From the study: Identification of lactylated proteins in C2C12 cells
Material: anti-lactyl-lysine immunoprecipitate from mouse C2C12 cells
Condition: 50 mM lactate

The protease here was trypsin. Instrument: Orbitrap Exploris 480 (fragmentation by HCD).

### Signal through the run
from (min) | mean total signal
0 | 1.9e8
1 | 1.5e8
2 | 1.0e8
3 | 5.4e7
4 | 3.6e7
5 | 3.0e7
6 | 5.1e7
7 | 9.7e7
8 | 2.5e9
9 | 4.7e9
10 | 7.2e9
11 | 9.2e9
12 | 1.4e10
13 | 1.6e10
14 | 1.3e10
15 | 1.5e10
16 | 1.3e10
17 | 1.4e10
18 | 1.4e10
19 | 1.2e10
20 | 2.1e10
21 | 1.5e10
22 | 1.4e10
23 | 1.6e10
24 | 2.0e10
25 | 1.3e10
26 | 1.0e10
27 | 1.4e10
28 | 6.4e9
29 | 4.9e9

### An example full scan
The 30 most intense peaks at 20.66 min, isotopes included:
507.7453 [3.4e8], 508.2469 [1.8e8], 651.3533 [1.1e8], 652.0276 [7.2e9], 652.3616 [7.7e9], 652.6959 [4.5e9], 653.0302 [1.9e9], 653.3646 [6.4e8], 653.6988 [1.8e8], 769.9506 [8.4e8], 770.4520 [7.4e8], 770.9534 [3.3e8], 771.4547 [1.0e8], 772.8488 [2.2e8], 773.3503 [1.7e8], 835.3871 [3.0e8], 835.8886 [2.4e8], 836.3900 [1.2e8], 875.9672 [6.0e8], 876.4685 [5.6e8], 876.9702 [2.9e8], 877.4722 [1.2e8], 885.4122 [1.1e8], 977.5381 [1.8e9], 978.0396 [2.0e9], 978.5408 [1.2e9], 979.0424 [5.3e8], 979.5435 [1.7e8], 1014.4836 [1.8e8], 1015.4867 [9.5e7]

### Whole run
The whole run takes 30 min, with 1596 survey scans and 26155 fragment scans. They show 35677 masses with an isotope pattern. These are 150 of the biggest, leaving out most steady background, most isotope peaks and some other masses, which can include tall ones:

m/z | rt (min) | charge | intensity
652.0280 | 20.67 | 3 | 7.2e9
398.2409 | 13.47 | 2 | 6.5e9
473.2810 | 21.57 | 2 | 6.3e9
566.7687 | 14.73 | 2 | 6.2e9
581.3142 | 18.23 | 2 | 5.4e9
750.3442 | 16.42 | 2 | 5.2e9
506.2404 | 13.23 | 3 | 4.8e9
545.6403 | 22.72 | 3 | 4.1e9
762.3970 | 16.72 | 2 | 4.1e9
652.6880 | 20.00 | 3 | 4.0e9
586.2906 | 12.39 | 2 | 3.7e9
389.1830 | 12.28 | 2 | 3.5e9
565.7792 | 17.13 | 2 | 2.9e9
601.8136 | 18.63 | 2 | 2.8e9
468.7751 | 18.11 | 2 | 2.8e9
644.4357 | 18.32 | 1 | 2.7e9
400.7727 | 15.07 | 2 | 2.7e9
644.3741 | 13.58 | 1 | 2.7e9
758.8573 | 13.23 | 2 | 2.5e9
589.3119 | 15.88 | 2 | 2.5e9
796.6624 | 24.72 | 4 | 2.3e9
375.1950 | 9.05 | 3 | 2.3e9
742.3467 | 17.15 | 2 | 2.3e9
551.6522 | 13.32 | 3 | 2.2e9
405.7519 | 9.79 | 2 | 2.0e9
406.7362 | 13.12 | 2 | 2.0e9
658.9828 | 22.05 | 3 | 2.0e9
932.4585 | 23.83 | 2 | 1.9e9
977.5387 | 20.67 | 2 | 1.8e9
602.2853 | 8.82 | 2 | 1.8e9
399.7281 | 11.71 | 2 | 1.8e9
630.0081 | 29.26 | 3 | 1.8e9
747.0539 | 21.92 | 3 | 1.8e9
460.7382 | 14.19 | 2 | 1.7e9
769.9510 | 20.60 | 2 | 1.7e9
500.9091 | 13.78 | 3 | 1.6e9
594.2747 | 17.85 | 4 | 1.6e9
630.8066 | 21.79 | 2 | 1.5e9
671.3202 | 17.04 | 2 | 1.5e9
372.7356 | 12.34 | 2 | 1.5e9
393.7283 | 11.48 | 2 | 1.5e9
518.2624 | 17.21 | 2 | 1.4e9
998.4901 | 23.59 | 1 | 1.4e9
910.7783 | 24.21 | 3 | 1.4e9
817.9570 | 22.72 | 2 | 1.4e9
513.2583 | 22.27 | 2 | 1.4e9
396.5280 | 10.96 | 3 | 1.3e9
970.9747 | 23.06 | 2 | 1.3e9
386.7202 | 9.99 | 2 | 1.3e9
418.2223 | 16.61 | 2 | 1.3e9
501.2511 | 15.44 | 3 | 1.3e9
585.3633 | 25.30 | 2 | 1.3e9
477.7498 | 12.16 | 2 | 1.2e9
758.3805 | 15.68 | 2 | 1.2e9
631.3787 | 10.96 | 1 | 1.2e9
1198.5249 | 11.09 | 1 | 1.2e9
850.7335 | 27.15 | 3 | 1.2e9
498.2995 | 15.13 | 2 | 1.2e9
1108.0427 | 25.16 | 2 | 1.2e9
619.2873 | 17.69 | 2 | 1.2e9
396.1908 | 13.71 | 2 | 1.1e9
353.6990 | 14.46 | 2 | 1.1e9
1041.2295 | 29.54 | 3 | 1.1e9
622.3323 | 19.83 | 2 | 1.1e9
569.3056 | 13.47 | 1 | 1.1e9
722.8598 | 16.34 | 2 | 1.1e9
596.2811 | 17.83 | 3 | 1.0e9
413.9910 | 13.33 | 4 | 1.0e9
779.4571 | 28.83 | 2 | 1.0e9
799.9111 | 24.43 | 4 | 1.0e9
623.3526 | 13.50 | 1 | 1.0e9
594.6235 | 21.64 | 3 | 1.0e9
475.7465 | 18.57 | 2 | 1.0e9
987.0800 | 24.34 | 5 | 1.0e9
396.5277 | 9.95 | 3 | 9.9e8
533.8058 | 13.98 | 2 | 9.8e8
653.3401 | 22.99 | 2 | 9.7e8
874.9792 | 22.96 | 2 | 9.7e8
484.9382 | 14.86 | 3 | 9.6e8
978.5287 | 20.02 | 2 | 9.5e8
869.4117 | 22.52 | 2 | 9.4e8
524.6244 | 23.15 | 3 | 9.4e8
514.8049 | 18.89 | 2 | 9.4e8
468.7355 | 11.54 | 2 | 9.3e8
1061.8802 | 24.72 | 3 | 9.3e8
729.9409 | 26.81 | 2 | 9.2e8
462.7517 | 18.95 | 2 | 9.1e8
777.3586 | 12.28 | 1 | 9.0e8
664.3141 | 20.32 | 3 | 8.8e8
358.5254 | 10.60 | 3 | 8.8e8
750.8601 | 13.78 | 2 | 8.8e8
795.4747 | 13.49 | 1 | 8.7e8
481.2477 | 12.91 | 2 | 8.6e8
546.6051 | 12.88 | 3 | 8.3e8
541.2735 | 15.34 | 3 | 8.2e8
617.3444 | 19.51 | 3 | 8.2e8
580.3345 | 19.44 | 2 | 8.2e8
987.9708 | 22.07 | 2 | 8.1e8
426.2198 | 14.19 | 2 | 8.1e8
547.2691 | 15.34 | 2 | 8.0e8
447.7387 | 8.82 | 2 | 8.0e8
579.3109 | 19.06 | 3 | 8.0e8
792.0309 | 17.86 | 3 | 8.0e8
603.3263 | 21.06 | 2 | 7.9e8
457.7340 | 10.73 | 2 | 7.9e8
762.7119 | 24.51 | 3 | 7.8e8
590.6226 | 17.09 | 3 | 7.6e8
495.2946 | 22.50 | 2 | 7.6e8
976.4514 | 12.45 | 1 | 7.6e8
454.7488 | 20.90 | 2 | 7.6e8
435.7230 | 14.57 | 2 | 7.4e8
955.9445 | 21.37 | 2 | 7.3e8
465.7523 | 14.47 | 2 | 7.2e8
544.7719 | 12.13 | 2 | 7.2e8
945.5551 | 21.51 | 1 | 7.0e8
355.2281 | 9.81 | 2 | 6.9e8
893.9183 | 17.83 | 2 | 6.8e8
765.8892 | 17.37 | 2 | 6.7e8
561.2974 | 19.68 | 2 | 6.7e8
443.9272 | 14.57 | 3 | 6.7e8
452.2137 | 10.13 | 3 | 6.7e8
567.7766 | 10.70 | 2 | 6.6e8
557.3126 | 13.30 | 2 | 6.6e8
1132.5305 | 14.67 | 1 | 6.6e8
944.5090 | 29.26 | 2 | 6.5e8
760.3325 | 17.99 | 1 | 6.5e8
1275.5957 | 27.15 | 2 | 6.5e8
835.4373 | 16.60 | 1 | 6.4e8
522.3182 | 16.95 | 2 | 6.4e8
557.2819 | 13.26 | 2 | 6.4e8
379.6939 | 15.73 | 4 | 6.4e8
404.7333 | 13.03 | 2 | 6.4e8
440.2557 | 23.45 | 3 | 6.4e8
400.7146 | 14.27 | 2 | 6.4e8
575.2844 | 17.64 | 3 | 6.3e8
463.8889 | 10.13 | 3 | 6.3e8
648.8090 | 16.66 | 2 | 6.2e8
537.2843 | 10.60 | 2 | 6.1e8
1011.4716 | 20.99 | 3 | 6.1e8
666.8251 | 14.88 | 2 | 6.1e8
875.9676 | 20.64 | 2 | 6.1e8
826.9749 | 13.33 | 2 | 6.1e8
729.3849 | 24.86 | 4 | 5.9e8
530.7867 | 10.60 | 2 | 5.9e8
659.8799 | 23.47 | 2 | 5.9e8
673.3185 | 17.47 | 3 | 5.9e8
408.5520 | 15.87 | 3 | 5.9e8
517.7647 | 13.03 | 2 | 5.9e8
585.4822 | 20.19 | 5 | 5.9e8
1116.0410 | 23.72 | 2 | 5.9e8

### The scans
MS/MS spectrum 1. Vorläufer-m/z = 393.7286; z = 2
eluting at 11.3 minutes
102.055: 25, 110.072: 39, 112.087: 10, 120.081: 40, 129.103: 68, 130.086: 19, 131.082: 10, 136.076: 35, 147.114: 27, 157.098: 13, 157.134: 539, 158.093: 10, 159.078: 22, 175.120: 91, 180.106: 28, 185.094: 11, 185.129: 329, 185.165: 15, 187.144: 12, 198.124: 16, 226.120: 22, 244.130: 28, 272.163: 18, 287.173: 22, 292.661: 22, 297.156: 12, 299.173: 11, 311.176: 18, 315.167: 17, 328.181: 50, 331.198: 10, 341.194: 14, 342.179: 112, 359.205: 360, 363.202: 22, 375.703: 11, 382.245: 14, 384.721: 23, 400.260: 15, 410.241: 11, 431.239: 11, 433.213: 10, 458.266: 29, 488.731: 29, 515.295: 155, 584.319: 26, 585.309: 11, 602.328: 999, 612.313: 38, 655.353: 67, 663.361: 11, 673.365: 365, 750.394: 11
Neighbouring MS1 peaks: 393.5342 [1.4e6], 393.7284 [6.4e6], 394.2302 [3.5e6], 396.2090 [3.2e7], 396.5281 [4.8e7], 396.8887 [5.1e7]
Top candidate: LASGVPSR
Probability: 99%
Fragment annotation:
* 602.328 = y6
* 157.134 = a2
* 673.365 = y7
* 359.205 = y3
* 185.129 = b2
* 515.295 = y5
* 342.179 = y3-NH3
* 175.120 = y1
* 129.103 = GV-CO internal
* 655.353 = y7-H2O
* 328.181 = y7-H2O²⁺
* 244.130 = SGV internal
* 584.319 = y6-H2O
* 384.721 = parent-H2O²⁺
* 226.120 = SGV-H2O internal
* 292.661 = y6-H2O²⁺
* 159.078 = AS internal
* 272.163 = b3
* 311.176 = b4-H2O
* 315.167 = ASGV internal
* 341.194 = y3-H2O
* 157.098 = GV internal
* 410.241 = b5-H2O
* 185.094 = PS internal
* 131.082 = AS-CO internal
* 112.087 = imm. R-NH3
* 158.093 = y1-NH3

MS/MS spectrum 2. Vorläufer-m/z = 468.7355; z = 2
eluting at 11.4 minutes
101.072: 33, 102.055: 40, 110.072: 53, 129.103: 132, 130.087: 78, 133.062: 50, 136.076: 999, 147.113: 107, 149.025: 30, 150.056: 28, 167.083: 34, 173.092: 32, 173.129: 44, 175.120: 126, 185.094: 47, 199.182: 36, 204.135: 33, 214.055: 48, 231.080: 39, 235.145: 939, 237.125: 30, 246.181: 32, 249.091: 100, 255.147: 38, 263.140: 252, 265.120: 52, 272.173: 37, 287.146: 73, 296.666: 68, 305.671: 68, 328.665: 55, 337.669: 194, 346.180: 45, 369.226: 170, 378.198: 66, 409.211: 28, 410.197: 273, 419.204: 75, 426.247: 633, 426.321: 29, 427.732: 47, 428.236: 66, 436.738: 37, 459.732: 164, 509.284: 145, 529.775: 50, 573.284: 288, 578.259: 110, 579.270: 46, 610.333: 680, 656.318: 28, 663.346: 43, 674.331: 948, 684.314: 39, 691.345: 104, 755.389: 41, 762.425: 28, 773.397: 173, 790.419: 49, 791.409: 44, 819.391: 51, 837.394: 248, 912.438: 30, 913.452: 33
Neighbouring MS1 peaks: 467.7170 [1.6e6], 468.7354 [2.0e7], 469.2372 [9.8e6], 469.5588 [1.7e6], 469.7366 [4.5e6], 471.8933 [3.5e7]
Top candidate: VYTM[Oxidation]GPPR
Probability: 99%
Fragment annotation:
* 136.076 = imm. Y
* 674.331 = y6
* 235.145 = a2
* 610.333 = y6-CH4SO
* 426.247 = y4
* 573.284 = y5
* 410.197 = y7-H2O²⁺
* 263.140 = b2
* 837.394 = y7
* 337.669 = y6²⁺
* 773.397 = y7-CH4SO
* 369.226 = y3
* 459.732 = parent-H2O²⁺
* 509.284 = y5-CH4SO
* 175.120 = y1
* 249.091 = TM[Oxidation] internal
* 419.204 = y7²⁺
* 287.146 = y5²⁺
* 305.671 = y6-CH4SO²⁺
* 328.665 = y6-H2O²⁺
* 265.120 = YT internal
* 819.391 = y7-H2O
* 346.180 = b3-H2O
* 231.080 = TM[Oxidation]-H2O internal
* 255.147 = y2-NH3
* 272.173 = y2
* 436.738 = parent-CH4SO²⁺
* 237.125 = YT-CO internal
* 656.318 = y6-H2O

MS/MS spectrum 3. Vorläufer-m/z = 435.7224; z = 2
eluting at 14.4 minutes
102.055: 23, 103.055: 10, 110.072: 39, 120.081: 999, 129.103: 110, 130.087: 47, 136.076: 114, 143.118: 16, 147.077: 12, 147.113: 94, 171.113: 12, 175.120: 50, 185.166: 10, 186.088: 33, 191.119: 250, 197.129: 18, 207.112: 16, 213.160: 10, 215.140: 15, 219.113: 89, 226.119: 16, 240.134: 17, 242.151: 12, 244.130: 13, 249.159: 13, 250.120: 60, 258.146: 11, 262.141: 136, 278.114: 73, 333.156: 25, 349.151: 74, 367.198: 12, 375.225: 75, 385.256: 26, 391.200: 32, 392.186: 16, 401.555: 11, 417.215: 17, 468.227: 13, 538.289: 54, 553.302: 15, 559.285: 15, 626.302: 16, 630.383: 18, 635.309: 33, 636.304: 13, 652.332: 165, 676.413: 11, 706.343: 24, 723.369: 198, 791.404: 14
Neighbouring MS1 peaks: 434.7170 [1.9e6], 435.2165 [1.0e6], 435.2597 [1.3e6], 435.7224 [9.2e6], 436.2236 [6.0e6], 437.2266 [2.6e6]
Top candidate: FANYIDK
Probability: 99%
Fragment annotation:
* 120.081 = imm. F
* 191.119 = a2
* 723.369 = y6
* 652.332 = y5
* 262.141 = y2
* 136.076 = imm. Y
* 129.103 = y1-H2O
* 147.113 = y1
* 219.113 = b2
* 375.225 = y3
* 349.151 = ANY internal
* 278.114 = NY internal
* 250.120 = NY-CO internal
* 538.289 = y4
* 130.087 = y1-NH3
* 635.309 = y5-NH3
* 186.088 = AN internal
* 391.200 = NYI internal
* 333.156 = b3
* 706.343 = y6-NH3
* 392.186 = YID internal
* 244.130 = y2-H2O

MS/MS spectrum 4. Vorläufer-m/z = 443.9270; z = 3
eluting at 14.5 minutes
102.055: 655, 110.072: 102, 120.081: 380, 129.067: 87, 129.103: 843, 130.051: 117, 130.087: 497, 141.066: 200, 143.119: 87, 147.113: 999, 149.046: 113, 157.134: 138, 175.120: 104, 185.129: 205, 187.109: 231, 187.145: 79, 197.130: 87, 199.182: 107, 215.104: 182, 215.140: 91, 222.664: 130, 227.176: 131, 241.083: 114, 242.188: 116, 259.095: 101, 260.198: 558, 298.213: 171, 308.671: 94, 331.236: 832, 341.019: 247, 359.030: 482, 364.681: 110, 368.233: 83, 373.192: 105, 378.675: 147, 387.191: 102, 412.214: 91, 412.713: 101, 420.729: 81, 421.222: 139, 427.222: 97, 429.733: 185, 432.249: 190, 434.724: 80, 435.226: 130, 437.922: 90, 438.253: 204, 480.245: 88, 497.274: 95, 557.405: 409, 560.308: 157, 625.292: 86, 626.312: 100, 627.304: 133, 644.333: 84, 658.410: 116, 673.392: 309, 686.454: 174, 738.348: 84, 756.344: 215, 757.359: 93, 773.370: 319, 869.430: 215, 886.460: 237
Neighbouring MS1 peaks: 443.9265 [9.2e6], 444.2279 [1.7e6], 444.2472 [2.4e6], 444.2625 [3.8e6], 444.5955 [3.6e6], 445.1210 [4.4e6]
Top candidate: KKEEEELIALK
Probability: 99%
Fragment annotation:
* 147.113 = y1
* 129.103 = b2²⁺
* 331.236 = y3
* 102.055 = imm. E
* 260.198 = y2
* 130.087 = y1-NH3
* 557.405 = y5
* 773.370 = b6
* 886.460 = b7
* 869.430 = b7-NH3
* 756.344 = b6-NH3
* 185.129 = IA internal
* 438.253 = parent-NH3³⁺
* 686.454 = y6
* 298.213 = LIA internal
* 378.675 = b6-NH3²⁺
* 157.134 = IA-CO internal
* 627.304 = b5-NH3
* 227.176 = LI internal
* 435.226 = b7-NH3²⁺
* 222.664 = y4²⁺
* 242.188 = y2-H2O
* 241.083 = EE-H2O internal
* 199.182 = LI-CO internal
* 387.191 = b6²⁺
* 259.095 = EE internal
* 626.312 = b5-H2O
* 497.274 = b4-H2O
* 437.922 = parent-H2O³⁺
* 644.333 = b5
* 368.233 = b3-H2O
* 434.724 = b7-H2O²⁺

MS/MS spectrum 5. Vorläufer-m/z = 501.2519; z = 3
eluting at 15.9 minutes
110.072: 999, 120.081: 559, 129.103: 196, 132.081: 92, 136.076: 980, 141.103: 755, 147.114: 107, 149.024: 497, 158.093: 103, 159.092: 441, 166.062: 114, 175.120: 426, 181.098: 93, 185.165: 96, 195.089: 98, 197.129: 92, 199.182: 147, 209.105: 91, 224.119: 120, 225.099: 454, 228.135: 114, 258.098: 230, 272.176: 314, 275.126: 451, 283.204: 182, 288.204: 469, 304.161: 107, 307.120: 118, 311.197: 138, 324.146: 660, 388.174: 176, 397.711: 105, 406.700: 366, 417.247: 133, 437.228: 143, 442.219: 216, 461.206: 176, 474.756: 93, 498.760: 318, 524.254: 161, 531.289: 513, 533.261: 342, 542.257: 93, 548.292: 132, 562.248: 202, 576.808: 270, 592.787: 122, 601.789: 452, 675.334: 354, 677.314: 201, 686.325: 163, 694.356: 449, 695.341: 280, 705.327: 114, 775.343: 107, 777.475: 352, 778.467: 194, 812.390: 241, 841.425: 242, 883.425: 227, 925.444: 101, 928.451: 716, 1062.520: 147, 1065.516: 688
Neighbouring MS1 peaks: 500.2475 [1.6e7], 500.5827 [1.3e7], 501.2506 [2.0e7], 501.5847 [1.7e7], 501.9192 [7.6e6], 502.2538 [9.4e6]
Top candidate: IWHHSFYNELR
Probability: 99%
Fragment annotation:
* 110.072 = imm. H
* 136.076 = imm. Y
* 928.451 = y7
* 1065.516 = y8
* 324.146 = WH internal
* 120.081 = imm. F
* 531.289 = y4
* 288.204 = y2
* 225.099 = HS internal
* 601.789 = y9²⁺
* 275.126 = HH internal
* 694.356 = y5
* 159.092 = imm. W
* 175.120 = y1
* 533.261 = y8²⁺
* 272.176 = a2
* 841.425 = y6
* 461.206 = WHH internal
* 686.325 = y10-NH3²⁺
* 524.254 = y8-H2O²⁺
* 437.228 = b3
* 417.247 = y3
* 592.787 = y9-H2O²⁺
* 158.093 = y1-NH3

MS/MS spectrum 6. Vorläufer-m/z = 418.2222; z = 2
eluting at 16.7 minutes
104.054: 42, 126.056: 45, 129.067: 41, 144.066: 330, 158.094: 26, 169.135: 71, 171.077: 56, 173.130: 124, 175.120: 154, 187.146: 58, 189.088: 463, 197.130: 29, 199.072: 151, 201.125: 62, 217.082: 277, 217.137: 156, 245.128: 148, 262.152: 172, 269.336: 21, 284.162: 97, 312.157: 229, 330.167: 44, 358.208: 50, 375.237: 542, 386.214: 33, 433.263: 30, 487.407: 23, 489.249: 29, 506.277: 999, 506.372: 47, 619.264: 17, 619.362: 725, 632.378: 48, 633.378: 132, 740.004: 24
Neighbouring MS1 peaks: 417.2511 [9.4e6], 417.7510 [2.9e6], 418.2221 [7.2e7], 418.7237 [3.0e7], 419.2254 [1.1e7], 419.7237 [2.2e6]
Top candidate: DTLMISR
Probability: 99%
Fragment annotation:
* 506.277 = y4
* 619.362 = y5
* 375.237 = y3
* 189.088 = a2
* 217.082 = b2
* 312.157 = b3-H2O
* 262.152 = y2
* 175.120 = y1
* 199.072 = b2-H2O
* 245.128 = y2-NH3
* 173.130 = IS-CO internal
* 201.125 = IS internal
* 358.208 = y3-NH3
* 330.167 = b3
* 104.054 = imm. M
* 489.249 = y4-NH3
* 158.094 = y1-NH3

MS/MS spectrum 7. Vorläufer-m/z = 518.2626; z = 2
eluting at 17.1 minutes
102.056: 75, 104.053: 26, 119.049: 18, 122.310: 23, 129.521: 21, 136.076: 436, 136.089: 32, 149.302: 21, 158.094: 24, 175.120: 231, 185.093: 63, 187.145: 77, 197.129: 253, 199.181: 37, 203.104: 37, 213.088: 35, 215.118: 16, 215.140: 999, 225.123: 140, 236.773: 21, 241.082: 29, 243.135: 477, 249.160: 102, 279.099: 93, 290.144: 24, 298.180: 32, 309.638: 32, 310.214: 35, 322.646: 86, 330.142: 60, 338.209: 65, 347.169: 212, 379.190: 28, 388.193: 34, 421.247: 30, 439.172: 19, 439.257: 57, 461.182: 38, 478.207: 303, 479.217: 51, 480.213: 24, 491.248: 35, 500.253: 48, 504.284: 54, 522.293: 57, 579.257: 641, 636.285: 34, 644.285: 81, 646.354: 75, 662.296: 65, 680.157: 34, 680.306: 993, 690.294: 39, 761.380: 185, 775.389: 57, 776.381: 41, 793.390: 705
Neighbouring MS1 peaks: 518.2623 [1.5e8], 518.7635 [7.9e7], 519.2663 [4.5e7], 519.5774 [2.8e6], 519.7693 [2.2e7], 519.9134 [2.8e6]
Top candidate: ELLTTMGDR
Probability: 99%
Fragment annotation:
* 215.140 = a2
* 680.306 = y6
* 793.390 = y7
* 579.257 = y5
* 243.135 = b2
* 478.207 = y4
* 175.120 = y1
* 347.169 = y3
* 225.123 = b2-H2O
* 102.056 = a1
* 662.296 = y6-H2O
* 338.209 = b3-H2O
* 185.093 = TT-H2O internal
* 330.142 = y3-NH3
* 439.257 = b4-H2O
* 461.182 = y4-NH3
* 203.104 = TT internal
* 388.193 = y7-H2O²⁺
* 104.053 = imm. M
* 158.094 = y1-NH3
* 290.144 = y2

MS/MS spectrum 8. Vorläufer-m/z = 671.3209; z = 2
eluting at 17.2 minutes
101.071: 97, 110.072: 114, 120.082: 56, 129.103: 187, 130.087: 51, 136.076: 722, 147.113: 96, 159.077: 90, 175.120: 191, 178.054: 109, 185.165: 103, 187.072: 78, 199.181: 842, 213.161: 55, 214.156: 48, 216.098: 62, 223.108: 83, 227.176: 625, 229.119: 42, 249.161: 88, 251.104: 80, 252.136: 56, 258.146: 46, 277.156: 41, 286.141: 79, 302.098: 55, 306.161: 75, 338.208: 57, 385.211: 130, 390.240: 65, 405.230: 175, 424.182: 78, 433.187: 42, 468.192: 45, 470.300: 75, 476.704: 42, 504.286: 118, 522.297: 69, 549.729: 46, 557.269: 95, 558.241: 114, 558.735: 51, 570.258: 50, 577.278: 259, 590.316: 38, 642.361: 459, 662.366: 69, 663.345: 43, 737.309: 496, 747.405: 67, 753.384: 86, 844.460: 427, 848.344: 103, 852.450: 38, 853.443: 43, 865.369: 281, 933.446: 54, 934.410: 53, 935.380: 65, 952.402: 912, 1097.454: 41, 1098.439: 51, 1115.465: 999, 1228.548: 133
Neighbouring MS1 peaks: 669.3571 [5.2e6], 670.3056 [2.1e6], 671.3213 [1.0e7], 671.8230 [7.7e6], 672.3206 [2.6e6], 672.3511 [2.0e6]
Top candidate: ILYSQC[Carbamidomethyl]GDVMR
Probability: 99%
Fragment annotation:
* 1115.465 = y9
* 952.402 = y8
* 199.181 = a2
* 136.076 = imm. Y
* 227.176 = b2
* 737.309 = y6
* 865.369 = y7
* 577.278 = y5
* 175.120 = y1
* 405.230 = y3
* 1228.548 = y10
* 558.241 = y9²⁺
* 848.344 = y7-NH3
* 101.071 = imm. Q
* 249.161 = LY-CO internal
* 223.108 = YS-CO internal
* 251.104 = YS internal
* 424.182 = y7-H2O²⁺
* 306.161 = y2
* 935.380 = y8-NH3
* 390.240 = b3
* 216.098 = SQ internal
* 1098.439 = y9-NH3
* 549.729 = y9-NH3²⁺
* 468.192 = y8-NH3²⁺
* 433.187 = y7²⁺
* 476.704 = y8²⁺
* 277.156 = LY internal
* 1097.454 = y9-H2O

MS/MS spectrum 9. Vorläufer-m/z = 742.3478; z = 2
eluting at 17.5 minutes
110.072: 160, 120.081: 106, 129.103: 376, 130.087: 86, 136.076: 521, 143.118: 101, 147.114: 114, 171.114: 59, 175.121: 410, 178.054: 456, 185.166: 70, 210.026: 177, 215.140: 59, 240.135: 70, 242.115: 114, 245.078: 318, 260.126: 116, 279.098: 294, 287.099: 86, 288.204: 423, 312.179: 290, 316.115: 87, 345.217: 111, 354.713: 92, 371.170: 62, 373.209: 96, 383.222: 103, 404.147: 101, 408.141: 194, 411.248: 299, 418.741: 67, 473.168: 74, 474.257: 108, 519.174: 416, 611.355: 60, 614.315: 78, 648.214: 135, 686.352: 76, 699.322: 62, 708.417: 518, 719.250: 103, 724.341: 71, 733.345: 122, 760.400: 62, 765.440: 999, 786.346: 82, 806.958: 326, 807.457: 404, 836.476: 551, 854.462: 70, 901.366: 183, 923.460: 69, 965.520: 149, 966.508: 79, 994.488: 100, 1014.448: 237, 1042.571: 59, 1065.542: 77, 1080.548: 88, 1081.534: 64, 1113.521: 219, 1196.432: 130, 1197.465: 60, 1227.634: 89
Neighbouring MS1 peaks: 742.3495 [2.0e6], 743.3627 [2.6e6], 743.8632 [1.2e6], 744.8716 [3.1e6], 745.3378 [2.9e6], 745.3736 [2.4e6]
Top candidate: [Gln->pyro-Glu]-QEYDEAGPSIVHR
Probability: 99%
Fragment annotation:
* 765.440 = y7
* 836.476 = y8
* 136.076 = imm. Y
* 708.417 = y6
* 519.174 = b4
* 175.121 = y1
* 245.078 = DE internal
* 411.248 = y3
* 279.098 = YD internal
* 312.179 = y2
* 408.141 = EYD internal
* 110.072 = imm. H
* 965.520 = y9
* 648.214 = b5
* 733.345 = parent-H2O²⁺
* 242.115 = GPS internal
* 474.257 = y9-H2O²⁺
* 383.222 = y7²⁺
* 719.250 = b6
* 404.147 = b3
* 354.713 = y6²⁺
* 1080.548 = y10
* 316.115 = DEA internal
* 418.741 = y8²⁺

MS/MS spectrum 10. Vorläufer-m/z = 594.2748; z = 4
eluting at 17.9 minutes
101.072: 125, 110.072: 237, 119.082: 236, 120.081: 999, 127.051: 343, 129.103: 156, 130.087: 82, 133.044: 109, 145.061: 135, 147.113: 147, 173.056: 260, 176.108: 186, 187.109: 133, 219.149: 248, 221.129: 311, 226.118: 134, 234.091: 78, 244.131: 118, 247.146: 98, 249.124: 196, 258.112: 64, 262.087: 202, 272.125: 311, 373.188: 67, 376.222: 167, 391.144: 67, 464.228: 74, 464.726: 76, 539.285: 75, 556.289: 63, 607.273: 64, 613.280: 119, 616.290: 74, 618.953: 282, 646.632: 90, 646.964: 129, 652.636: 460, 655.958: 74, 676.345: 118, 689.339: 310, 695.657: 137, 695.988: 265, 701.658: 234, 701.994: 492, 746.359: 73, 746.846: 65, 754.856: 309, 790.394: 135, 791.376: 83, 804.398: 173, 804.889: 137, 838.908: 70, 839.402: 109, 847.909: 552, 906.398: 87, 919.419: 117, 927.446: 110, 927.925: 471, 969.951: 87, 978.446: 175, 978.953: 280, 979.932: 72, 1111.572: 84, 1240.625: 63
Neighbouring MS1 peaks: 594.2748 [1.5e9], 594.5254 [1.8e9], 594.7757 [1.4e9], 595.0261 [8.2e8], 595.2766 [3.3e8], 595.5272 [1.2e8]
Top candidate: GDVFTC[Carbamidomethyl]SVMHEALHNHYTQK
Probability: 99%
Fragment annotation:
* 120.081 = imm. F
* 847.909 = y14²⁺
* 701.994 = y17³⁺ iso1
* 927.925 = y15²⁺
* 652.636 = y16³⁺
* 221.129 = FT-CO internal
* 272.125 = b3
* 689.339 = y11²⁺
* 754.856 = y12²⁺
* 618.953 = y15³⁺
* 978.953 = y16²⁺ iso1
* 173.056 = b2
* 219.149 = VF-CO internal
* 110.072 = imm. H
* 701.658 = y17³⁺
* 262.087 = TC[Carbamidomethyl] internal
* 249.124 = FT internal
* 978.446 = y16²⁺
* 804.398 = y13²⁺
* 376.222 = y3
* 129.103 = y1-H2O
* 147.113 = y1
* 790.394 = y6
* 145.061 = a2
* 226.118 = y5³⁺
* 187.109 = SV internal
* 101.072 = imm. Q
* 676.345 = y5
* 244.131 = a3
* 919.419 = y15-NH3²⁺
* 927.446 = y7
* 839.402 = y14-NH3²⁺
* 133.044 = imm. C(cam)
* 247.146 = VF internal
* 1111.572 = y9
* 130.087 = y1-NH3
* 234.091 = TC[Carbamidomethyl]-CO internal
* 464.726 = y7²⁺ iso1
* 539.285 = y4
* 464.228 = y7²⁺
* 838.908 = y14-H2O²⁺
* 1240.625 = y10
* 556.289 = y9²⁺

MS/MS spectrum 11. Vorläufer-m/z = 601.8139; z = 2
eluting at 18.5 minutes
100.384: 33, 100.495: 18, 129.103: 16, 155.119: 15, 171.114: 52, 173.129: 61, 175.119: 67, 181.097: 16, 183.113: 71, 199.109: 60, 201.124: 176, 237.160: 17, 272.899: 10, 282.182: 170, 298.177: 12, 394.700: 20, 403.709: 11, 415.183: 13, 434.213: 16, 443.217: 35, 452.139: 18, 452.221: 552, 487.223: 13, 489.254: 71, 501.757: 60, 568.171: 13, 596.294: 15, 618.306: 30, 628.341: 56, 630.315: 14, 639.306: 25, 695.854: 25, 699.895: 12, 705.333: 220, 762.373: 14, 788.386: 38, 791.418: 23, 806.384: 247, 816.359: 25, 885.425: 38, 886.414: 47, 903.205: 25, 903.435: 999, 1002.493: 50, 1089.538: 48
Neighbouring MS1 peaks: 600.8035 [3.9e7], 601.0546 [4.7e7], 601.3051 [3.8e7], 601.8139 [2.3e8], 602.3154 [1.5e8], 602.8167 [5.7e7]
Top candidate: LSVPTSEWQR
Probability: 99%
Fragment annotation:
* 903.435 = y7
* 452.221 = y7²⁺
* 806.384 = y6
* 705.333 = y5
* 201.124 = b2
* 282.182 = b3-H2O
* 489.254 = y3
* 183.113 = b2-H2O
* 175.119 = y1
* 173.129 = a2
* 199.109 = PT internal
* 501.757 = y8²⁺
* 171.114 = PT-CO internal
* 1002.493 = y8
* 1089.538 = y9
* 886.414 = y7-NH3
* 885.425 = y7-H2O
* 443.217 = y7-H2O²⁺
* 618.306 = y4
* 181.097 = PT-H2O internal
* 415.183 = PTSE internal
* 298.177 = VPT internal

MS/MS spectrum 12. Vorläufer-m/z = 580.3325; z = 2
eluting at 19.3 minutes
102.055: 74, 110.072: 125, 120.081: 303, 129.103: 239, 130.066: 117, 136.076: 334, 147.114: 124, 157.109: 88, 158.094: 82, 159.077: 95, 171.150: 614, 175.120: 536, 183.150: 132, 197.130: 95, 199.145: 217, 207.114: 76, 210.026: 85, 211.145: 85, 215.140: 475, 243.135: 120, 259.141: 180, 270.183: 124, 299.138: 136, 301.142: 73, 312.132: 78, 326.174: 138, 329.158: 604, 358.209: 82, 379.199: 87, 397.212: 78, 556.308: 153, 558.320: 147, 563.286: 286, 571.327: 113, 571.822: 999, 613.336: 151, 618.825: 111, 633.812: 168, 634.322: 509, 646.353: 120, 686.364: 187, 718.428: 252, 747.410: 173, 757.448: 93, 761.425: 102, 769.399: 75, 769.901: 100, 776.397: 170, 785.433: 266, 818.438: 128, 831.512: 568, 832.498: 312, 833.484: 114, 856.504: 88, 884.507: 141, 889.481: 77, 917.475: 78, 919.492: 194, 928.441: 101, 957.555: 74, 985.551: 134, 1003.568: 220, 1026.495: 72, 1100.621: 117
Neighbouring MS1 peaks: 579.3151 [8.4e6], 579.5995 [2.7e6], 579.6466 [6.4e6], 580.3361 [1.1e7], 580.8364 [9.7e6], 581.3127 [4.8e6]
Top candidate: RGDLPFVVTR
Probability: 99%
Fragment annotation:
* 571.822 = parent-NH3²⁺
* 329.158 = b3
* 831.512 = y7
* 175.120 = y1
* 120.081 = imm. F
* 785.433 = b7
* 718.428 = y6
* 1003.568 = y9
* 686.364 = b6
* 259.141 = y2-NH3
* 884.507 = b8
* 326.174 = DLP internal
* 985.551 = b9
* 571.327 = parent-H2O²⁺
* 157.109 = y1-H2O
* 856.504 = a8
* 158.094 = y1-NH3
* 358.209 = y3-NH3
* 312.132 = b3-NH3
* 957.555 = a9
Probable second peptide in the scan: EITALAPSTMK/2 at m/z 581.31, with y1 147.114, b2 243.135, y5 563.286, y6 634.322, y7 747.410, y9 919.492

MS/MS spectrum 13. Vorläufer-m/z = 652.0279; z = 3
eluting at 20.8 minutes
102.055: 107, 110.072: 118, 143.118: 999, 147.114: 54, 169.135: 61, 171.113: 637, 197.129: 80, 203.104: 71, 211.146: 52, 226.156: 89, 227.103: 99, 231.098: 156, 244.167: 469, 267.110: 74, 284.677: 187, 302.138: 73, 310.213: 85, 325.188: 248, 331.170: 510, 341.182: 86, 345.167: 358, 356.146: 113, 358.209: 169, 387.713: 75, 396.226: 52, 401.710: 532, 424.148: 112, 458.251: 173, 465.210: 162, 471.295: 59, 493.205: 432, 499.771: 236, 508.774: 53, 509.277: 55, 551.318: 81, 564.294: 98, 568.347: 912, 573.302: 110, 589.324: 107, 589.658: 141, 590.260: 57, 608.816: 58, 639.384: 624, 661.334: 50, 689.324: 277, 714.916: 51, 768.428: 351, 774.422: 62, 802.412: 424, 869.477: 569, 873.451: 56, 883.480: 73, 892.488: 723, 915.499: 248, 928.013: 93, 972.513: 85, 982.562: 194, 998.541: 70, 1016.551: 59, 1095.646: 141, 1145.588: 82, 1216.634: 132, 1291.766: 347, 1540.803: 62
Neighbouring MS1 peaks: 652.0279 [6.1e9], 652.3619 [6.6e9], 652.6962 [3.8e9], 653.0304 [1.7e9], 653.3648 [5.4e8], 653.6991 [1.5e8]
Top candidate: VAPEEHPVLLTEAPLNPK
Probability: 98%
Fragment annotation:
* 143.118 = a2
* 568.347 = y5
* 892.488 = y16²⁺
* 171.113 = b2
* 639.384 = y6
* 869.477 = y8
* 244.167 = y2
* 493.205 = PEEH internal
* 768.428 = y7
* 1291.766 = y12
* 689.324 = PEEHPV internal
* 325.188 = PLN internal
* 982.562 = y9
* 284.677 = y5²⁺
* 358.209 = y3
* 231.098 = TE internal
* 1095.646 = y10
* 110.072 = imm. H
* 356.146 = PEE internal
* 102.055 = imm. E
* 227.103 = PE internal
* 928.013 = y17²⁺
* 226.156 = y2-H2O
* 341.182 = y3-NH3
* 310.213 = PVL internal
* 972.513 = b9
* 551.318 = y5-NH3
* 197.129 = PV internal
* 267.110 = EH internal
* 883.480 = y16-H2O²⁺
* 302.138 = TEA internal
* 203.104 = TE-CO internal
* 169.135 = PV-CO internal
* 471.295 = y4
* 590.260 = PEEHP internal
* 147.114 = y1
* 211.146 = PL internal
* 396.226 = APLN internal
* 714.916 = y13²⁺

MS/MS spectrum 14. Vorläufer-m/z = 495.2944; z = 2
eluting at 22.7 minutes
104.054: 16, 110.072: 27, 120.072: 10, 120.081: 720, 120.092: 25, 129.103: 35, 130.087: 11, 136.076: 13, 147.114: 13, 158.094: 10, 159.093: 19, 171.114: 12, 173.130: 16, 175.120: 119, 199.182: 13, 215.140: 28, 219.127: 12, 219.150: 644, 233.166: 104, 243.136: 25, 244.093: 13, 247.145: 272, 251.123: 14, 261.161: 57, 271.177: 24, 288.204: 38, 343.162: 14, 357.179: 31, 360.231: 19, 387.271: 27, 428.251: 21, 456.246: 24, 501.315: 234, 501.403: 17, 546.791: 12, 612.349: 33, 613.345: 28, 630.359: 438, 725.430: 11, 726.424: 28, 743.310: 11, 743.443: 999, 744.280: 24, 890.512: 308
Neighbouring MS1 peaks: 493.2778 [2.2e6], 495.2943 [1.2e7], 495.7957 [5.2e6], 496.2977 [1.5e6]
Top candidate: VFLENVIR
Probability: 99%
Fragment annotation:
* 743.443 = y6
* 120.081 = imm. F
* 219.150 = a2
* 630.359 = y5
* 890.512 = y7
* 247.145 = b2
* 501.315 = y4
* 175.120 = y1
* 233.166 = FL-CO internal
* 261.161 = FL internal
* 288.204 = y2
* 612.349 = y5-H2O
* 357.179 = LEN internal
* 215.140 = LE-CO internal
* 726.424 = y6-NH3
* 387.271 = y3
* 243.136 = LE internal
* 271.177 = y2-NH3
* 456.246 = LENV internal
* 360.231 = b3
* 343.162 = ENV internal
* 244.093 = EN internal
* 725.430 = y6-H2O
* 158.094 = y1-NH3

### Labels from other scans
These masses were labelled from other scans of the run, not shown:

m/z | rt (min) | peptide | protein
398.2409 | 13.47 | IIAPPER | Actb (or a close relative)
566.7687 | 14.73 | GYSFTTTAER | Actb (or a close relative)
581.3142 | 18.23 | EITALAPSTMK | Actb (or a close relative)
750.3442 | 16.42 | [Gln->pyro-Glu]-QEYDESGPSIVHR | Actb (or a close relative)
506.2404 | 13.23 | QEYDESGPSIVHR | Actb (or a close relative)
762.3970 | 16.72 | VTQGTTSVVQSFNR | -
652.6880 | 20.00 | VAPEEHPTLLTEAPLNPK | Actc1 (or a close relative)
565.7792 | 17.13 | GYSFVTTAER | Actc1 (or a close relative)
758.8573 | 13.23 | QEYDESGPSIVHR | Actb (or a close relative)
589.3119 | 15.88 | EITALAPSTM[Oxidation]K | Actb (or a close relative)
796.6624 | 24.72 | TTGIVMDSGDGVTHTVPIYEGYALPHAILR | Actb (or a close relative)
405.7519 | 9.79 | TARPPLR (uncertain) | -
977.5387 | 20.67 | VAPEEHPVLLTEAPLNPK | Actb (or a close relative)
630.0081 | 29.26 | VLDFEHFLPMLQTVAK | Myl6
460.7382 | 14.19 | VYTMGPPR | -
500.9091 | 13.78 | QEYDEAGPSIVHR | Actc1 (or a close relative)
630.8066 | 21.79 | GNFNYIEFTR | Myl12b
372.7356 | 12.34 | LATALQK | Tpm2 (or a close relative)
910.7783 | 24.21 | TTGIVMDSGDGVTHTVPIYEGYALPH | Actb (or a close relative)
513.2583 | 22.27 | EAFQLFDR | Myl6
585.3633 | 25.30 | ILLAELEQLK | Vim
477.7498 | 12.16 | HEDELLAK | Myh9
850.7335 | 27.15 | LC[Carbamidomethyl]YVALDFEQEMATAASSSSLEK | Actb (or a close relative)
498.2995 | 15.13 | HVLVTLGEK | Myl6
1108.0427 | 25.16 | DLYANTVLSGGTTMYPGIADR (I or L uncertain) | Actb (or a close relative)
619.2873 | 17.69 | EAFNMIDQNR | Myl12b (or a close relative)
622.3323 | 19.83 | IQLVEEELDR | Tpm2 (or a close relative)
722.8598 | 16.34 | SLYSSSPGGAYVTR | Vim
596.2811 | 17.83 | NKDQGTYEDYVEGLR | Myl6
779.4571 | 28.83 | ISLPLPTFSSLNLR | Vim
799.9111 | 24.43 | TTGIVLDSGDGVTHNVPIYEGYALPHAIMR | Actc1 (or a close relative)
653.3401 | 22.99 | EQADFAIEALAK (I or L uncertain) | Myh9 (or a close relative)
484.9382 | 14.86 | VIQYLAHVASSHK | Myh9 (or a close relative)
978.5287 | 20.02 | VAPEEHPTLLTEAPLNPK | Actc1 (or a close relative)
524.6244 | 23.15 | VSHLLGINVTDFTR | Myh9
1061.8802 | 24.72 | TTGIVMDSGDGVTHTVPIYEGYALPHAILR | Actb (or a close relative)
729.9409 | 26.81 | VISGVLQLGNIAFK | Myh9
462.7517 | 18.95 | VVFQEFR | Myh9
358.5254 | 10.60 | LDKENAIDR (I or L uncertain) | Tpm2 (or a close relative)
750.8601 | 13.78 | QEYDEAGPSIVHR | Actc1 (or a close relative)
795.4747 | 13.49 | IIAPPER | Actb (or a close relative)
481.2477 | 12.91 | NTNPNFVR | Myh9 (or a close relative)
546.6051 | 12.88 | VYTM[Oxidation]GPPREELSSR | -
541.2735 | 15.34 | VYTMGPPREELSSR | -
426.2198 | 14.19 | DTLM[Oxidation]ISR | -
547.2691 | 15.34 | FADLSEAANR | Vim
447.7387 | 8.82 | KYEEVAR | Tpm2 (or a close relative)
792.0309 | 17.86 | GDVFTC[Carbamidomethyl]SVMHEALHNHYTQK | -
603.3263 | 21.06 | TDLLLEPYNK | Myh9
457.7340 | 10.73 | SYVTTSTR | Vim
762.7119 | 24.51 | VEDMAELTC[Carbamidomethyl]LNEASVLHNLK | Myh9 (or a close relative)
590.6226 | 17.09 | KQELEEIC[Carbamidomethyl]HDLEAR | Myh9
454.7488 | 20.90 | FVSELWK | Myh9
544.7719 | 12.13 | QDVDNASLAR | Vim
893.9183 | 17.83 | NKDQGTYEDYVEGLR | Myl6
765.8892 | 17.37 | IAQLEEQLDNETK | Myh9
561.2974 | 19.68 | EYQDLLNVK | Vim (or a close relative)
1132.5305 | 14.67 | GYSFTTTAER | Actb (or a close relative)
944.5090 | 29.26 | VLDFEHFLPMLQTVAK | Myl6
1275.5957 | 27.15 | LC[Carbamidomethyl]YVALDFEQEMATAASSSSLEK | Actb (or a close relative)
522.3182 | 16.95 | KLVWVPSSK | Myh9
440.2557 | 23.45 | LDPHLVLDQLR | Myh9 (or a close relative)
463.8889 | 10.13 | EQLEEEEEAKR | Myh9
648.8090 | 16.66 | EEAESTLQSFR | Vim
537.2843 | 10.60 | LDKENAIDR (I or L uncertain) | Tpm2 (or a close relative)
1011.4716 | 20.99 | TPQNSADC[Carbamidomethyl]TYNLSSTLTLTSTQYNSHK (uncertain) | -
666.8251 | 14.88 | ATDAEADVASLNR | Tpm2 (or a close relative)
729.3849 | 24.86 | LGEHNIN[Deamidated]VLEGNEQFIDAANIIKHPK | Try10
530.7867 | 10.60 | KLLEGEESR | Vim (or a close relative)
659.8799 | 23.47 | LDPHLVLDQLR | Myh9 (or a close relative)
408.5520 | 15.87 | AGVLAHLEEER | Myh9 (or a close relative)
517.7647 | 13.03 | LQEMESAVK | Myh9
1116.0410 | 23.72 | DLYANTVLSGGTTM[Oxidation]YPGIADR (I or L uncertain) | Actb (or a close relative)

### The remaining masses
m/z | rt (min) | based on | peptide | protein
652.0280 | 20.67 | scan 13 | VAPEEHPVLLTEAPLNPK | Actb (or a close relative)
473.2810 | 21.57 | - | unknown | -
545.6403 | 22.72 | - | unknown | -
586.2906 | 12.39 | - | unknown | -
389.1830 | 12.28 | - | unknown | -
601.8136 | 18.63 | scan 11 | LSVPTSEWQR | -
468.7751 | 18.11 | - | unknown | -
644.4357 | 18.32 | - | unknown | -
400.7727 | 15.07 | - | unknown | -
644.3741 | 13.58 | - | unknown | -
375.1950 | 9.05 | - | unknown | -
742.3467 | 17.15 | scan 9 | [Gln->pyro-Glu]-QEYDEAGPSIVHR | Actc1 (or a close relative)
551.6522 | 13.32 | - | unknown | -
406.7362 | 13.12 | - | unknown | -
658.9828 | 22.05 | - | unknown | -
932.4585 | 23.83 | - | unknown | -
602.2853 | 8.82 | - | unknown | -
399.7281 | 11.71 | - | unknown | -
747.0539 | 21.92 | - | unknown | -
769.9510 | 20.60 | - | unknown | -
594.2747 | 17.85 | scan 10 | GDVFTC[Carbamidomethyl]SVMHEALHNHYTQK | -
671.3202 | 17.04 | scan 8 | ILYSQC[Carbamidomethyl]GDVMR | Myl6
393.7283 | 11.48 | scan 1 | LASGVPSR | -
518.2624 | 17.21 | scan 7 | ELLTTMGDR | Myl12b (or a close relative)
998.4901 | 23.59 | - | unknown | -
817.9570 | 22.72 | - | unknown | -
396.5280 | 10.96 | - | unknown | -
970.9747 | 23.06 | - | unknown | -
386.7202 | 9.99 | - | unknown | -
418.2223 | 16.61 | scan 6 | DTLMISR | -
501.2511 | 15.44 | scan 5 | IWHHSFYNELR | Acta2 (or a close relative)
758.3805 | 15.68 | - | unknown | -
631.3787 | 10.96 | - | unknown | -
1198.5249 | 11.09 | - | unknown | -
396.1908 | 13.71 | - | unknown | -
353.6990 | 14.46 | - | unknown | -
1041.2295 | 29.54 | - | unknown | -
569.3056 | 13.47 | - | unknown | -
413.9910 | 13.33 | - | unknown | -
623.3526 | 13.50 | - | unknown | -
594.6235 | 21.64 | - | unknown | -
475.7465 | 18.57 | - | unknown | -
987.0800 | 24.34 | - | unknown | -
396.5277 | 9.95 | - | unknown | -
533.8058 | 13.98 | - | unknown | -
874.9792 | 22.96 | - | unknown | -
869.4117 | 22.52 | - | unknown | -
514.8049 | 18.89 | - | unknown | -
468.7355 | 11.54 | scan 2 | VYTM[Oxidation]GPPR | -
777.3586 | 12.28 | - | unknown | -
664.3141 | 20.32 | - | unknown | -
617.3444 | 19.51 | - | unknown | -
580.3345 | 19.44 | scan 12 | RGDLPFVVTR | Myh9
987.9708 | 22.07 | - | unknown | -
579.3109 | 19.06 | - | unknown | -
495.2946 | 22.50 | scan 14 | VFLENVIR | H4c1
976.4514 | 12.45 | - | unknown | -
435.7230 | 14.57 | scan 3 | FANYIDK | Vim
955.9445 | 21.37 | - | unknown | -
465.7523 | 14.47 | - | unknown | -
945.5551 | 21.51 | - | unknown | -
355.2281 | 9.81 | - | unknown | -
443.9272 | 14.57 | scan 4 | KKEEEELIALK | Tnnt1 (or a close relative)
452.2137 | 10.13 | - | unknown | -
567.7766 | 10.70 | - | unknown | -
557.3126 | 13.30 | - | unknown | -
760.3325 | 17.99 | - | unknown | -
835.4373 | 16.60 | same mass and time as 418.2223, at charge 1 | DTLMISR | -
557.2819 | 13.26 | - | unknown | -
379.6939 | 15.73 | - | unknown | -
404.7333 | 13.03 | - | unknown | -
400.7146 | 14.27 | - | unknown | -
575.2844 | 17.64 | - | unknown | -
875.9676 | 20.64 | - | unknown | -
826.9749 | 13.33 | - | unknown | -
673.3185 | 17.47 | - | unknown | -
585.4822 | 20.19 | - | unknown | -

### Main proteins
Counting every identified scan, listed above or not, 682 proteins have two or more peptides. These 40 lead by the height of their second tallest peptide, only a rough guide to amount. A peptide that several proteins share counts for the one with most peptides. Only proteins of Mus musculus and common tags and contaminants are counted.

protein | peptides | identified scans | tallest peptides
Actin, cytoplasmic 1 (Actb, P60710) | 139 | 432 | 9.0e9 7.2e9 6.5e9
Actin, alpha cardiac muscle 1 (Actc1, P68033) (or a close relative) | 34 | 97 | 4.0e9 2.9e9 2.3e9
Myosin regulatory light chain 12B (Myl12b, Q3THE2) | 26 | 88 | 1.7e9 1.5e9 1.4e9
Myosin light polypeptide 6 (Myl6, Q60605) | 21 | 73 | 1.5e9 1.4e9 1.2e9
Vimentin (Vim, P20152) | 64 | 142 | 1.3e9 1.1e9 1.0e9
Tropomyosin beta chain (Tpm2, P58774) | 48 | 99 | 1.5e9 1.1e9 8.8e8
Myosin-9 (Myh9, Q8VDD5) | 237 | 563 | 1.2e9 9.7e8 9.6e8
Histone H2A type 1-B (H2ac4, C0HKE1) (or a close relative) | 7 | 14 | 7.9e8 7.3e8 3.3e8
Unconventional myosin-Ic (Myo1c, Q9WTI7) | 86 | 151 | 5.5e8 5.4e8 5.1e8
Histone H4 (H4c1, P62806) | 8 | 18 | 7.6e8 4.6e8 4.3e8
Histone H3.3 (H3-3a, P84244) (or a close relative) | 8 | 9 | 6.9e8 4.6e8 4.3e8
Desmin (Des, P31001) | 35 | 66 | 5.1e8 4.0e8 3.5e8
Myosin light chain 6B (Myl6b, Q8CI43) | 22 | 44 | 2.7e9 3.9e8 3.0e8
Tropomyosin alpha-1 chain (Tpm1, P58771) | 29 | 46 | 4.4e8 3.5e8 3.4e8
Calmodulin-1 (Calm1, P0DP26) | 15 | 36 | 4.2e8 3.3e8 2.7e8
Histone H2B type 1-C/E/G (H2bc4, Q6ZWY9) (or a close relative) | 8 | 27 | 1.1e9 3.2e8 2.8e8
Trypsin (P00761, Sus scrofa), a common contaminant | 16 | 18 | 1.1e9 2.6e8 2.2e8
LIM domain and actin-binding protein 1 (Lima1, Q9ERG0) | 51 | 80 | 2.3e8 2.3e8 2.3e8
F-actin-capping protein subunit alpha-2 (Capza2, P47754) | 19 | 33 | 2.7e8 2.1e8 1.4e8
F-actin-capping protein subunit beta (Capzb, P47757) | 24 | 47 | 1.8e9 2.0e8 1.9e8
Troponin T, fast skeletal muscle (Tnnt3, Q9QZ47) | 17 | 25 | 2.1e8 1.8e8 1.7e8
Caldesmon 1 (Cald1, E9QA16) | 37 | 57 | 1.7e8 1.6e8 1.2e8
Myosin light chain 1/3, skeletal muscle isoform (Myl1, P05977) | 15 | 20 | 1.8e8 1.6e8 1.4e8
Actin-related protein 3 (Actr3, Q99JY9) | 22 | 32 | 2.2e8 1.5e8 1.3e8
Troponin C, slow skeletal and cardiac muscles (Tnnc1, P19123) | 9 | 19 | 2.2e8 1.5e8 1.1e8
Myosin-3 (Myh3, P13541) | 143 | 188 | 1.8e8 1.4e8 1.0e8
Actin-related protein 2/3 complex subunit 2 (Arpc2, Q9CVB6) | 24 | 40 | 1.5e8 1.4e8 1.1e8
Ribose-phosphate pyrophosphokinase 1 (Prps1, Q9D7G0) | 17 | 23 | 1.4e8 1.4e8 1.1e8
Alpha-S1-casein (CSN1S1, P02662, Bos taurus), a common contaminant | 9 | 14 | 2.3e8 1.4e8 8.5e7
Actin-related protein 2/3 complex subunit 4 (Arpc4, P59999) | 9 | 12 | 1.3e8 1.3e8 1.1e8
Alpha-actinin-1 (Actn1, Q7TPR4) | 58 | 71 | 1.8e8 1.2e8 1.2e8
Gelsolin (Gsn, P13020) | 33 | 44 | 1.6e8 1.2e8 1.0e8
Actin-related protein 2 (Actr2, P61161) | 18 | 35 | 1.4e8 1.2e8 1.2e8
Troponin T, cardiac muscle (Tnnt2, P50752) | 15 | 21 | 1.4e8 1.2e8 9.1e7
Small ribosomal subunit protein uS5 (Rps2, P25444) | 12 | 13 | 1.8e8 1.2e8 6.8e7
Tropomodulin-3 (Tmod3, Q9JHJ0) | 16 | 21 | 1.8e8 1.1e8 8.2e7
Troponin I, slow skeletal muscle (Tnni1, Q9WUZ5) | 10 | 20 | 1.8e8 1.1e8 9.1e7
Keratin, type II cytoskeletal 1 (KRT1, P04264, Homo sapiens), a common contaminant | 30 | 39 | 1.2e8 1.0e8 8.1e7
Small ribosomal subunit protein eS4 (Rps4x, P62702) | 15 | 15 | 1.1e8 1.0e8 9.0e7
F-actin-capping protein subunit alpha-1 (Capza1, P47753) | 12 | 17 | 1.4e8 9.9e7 9.7e7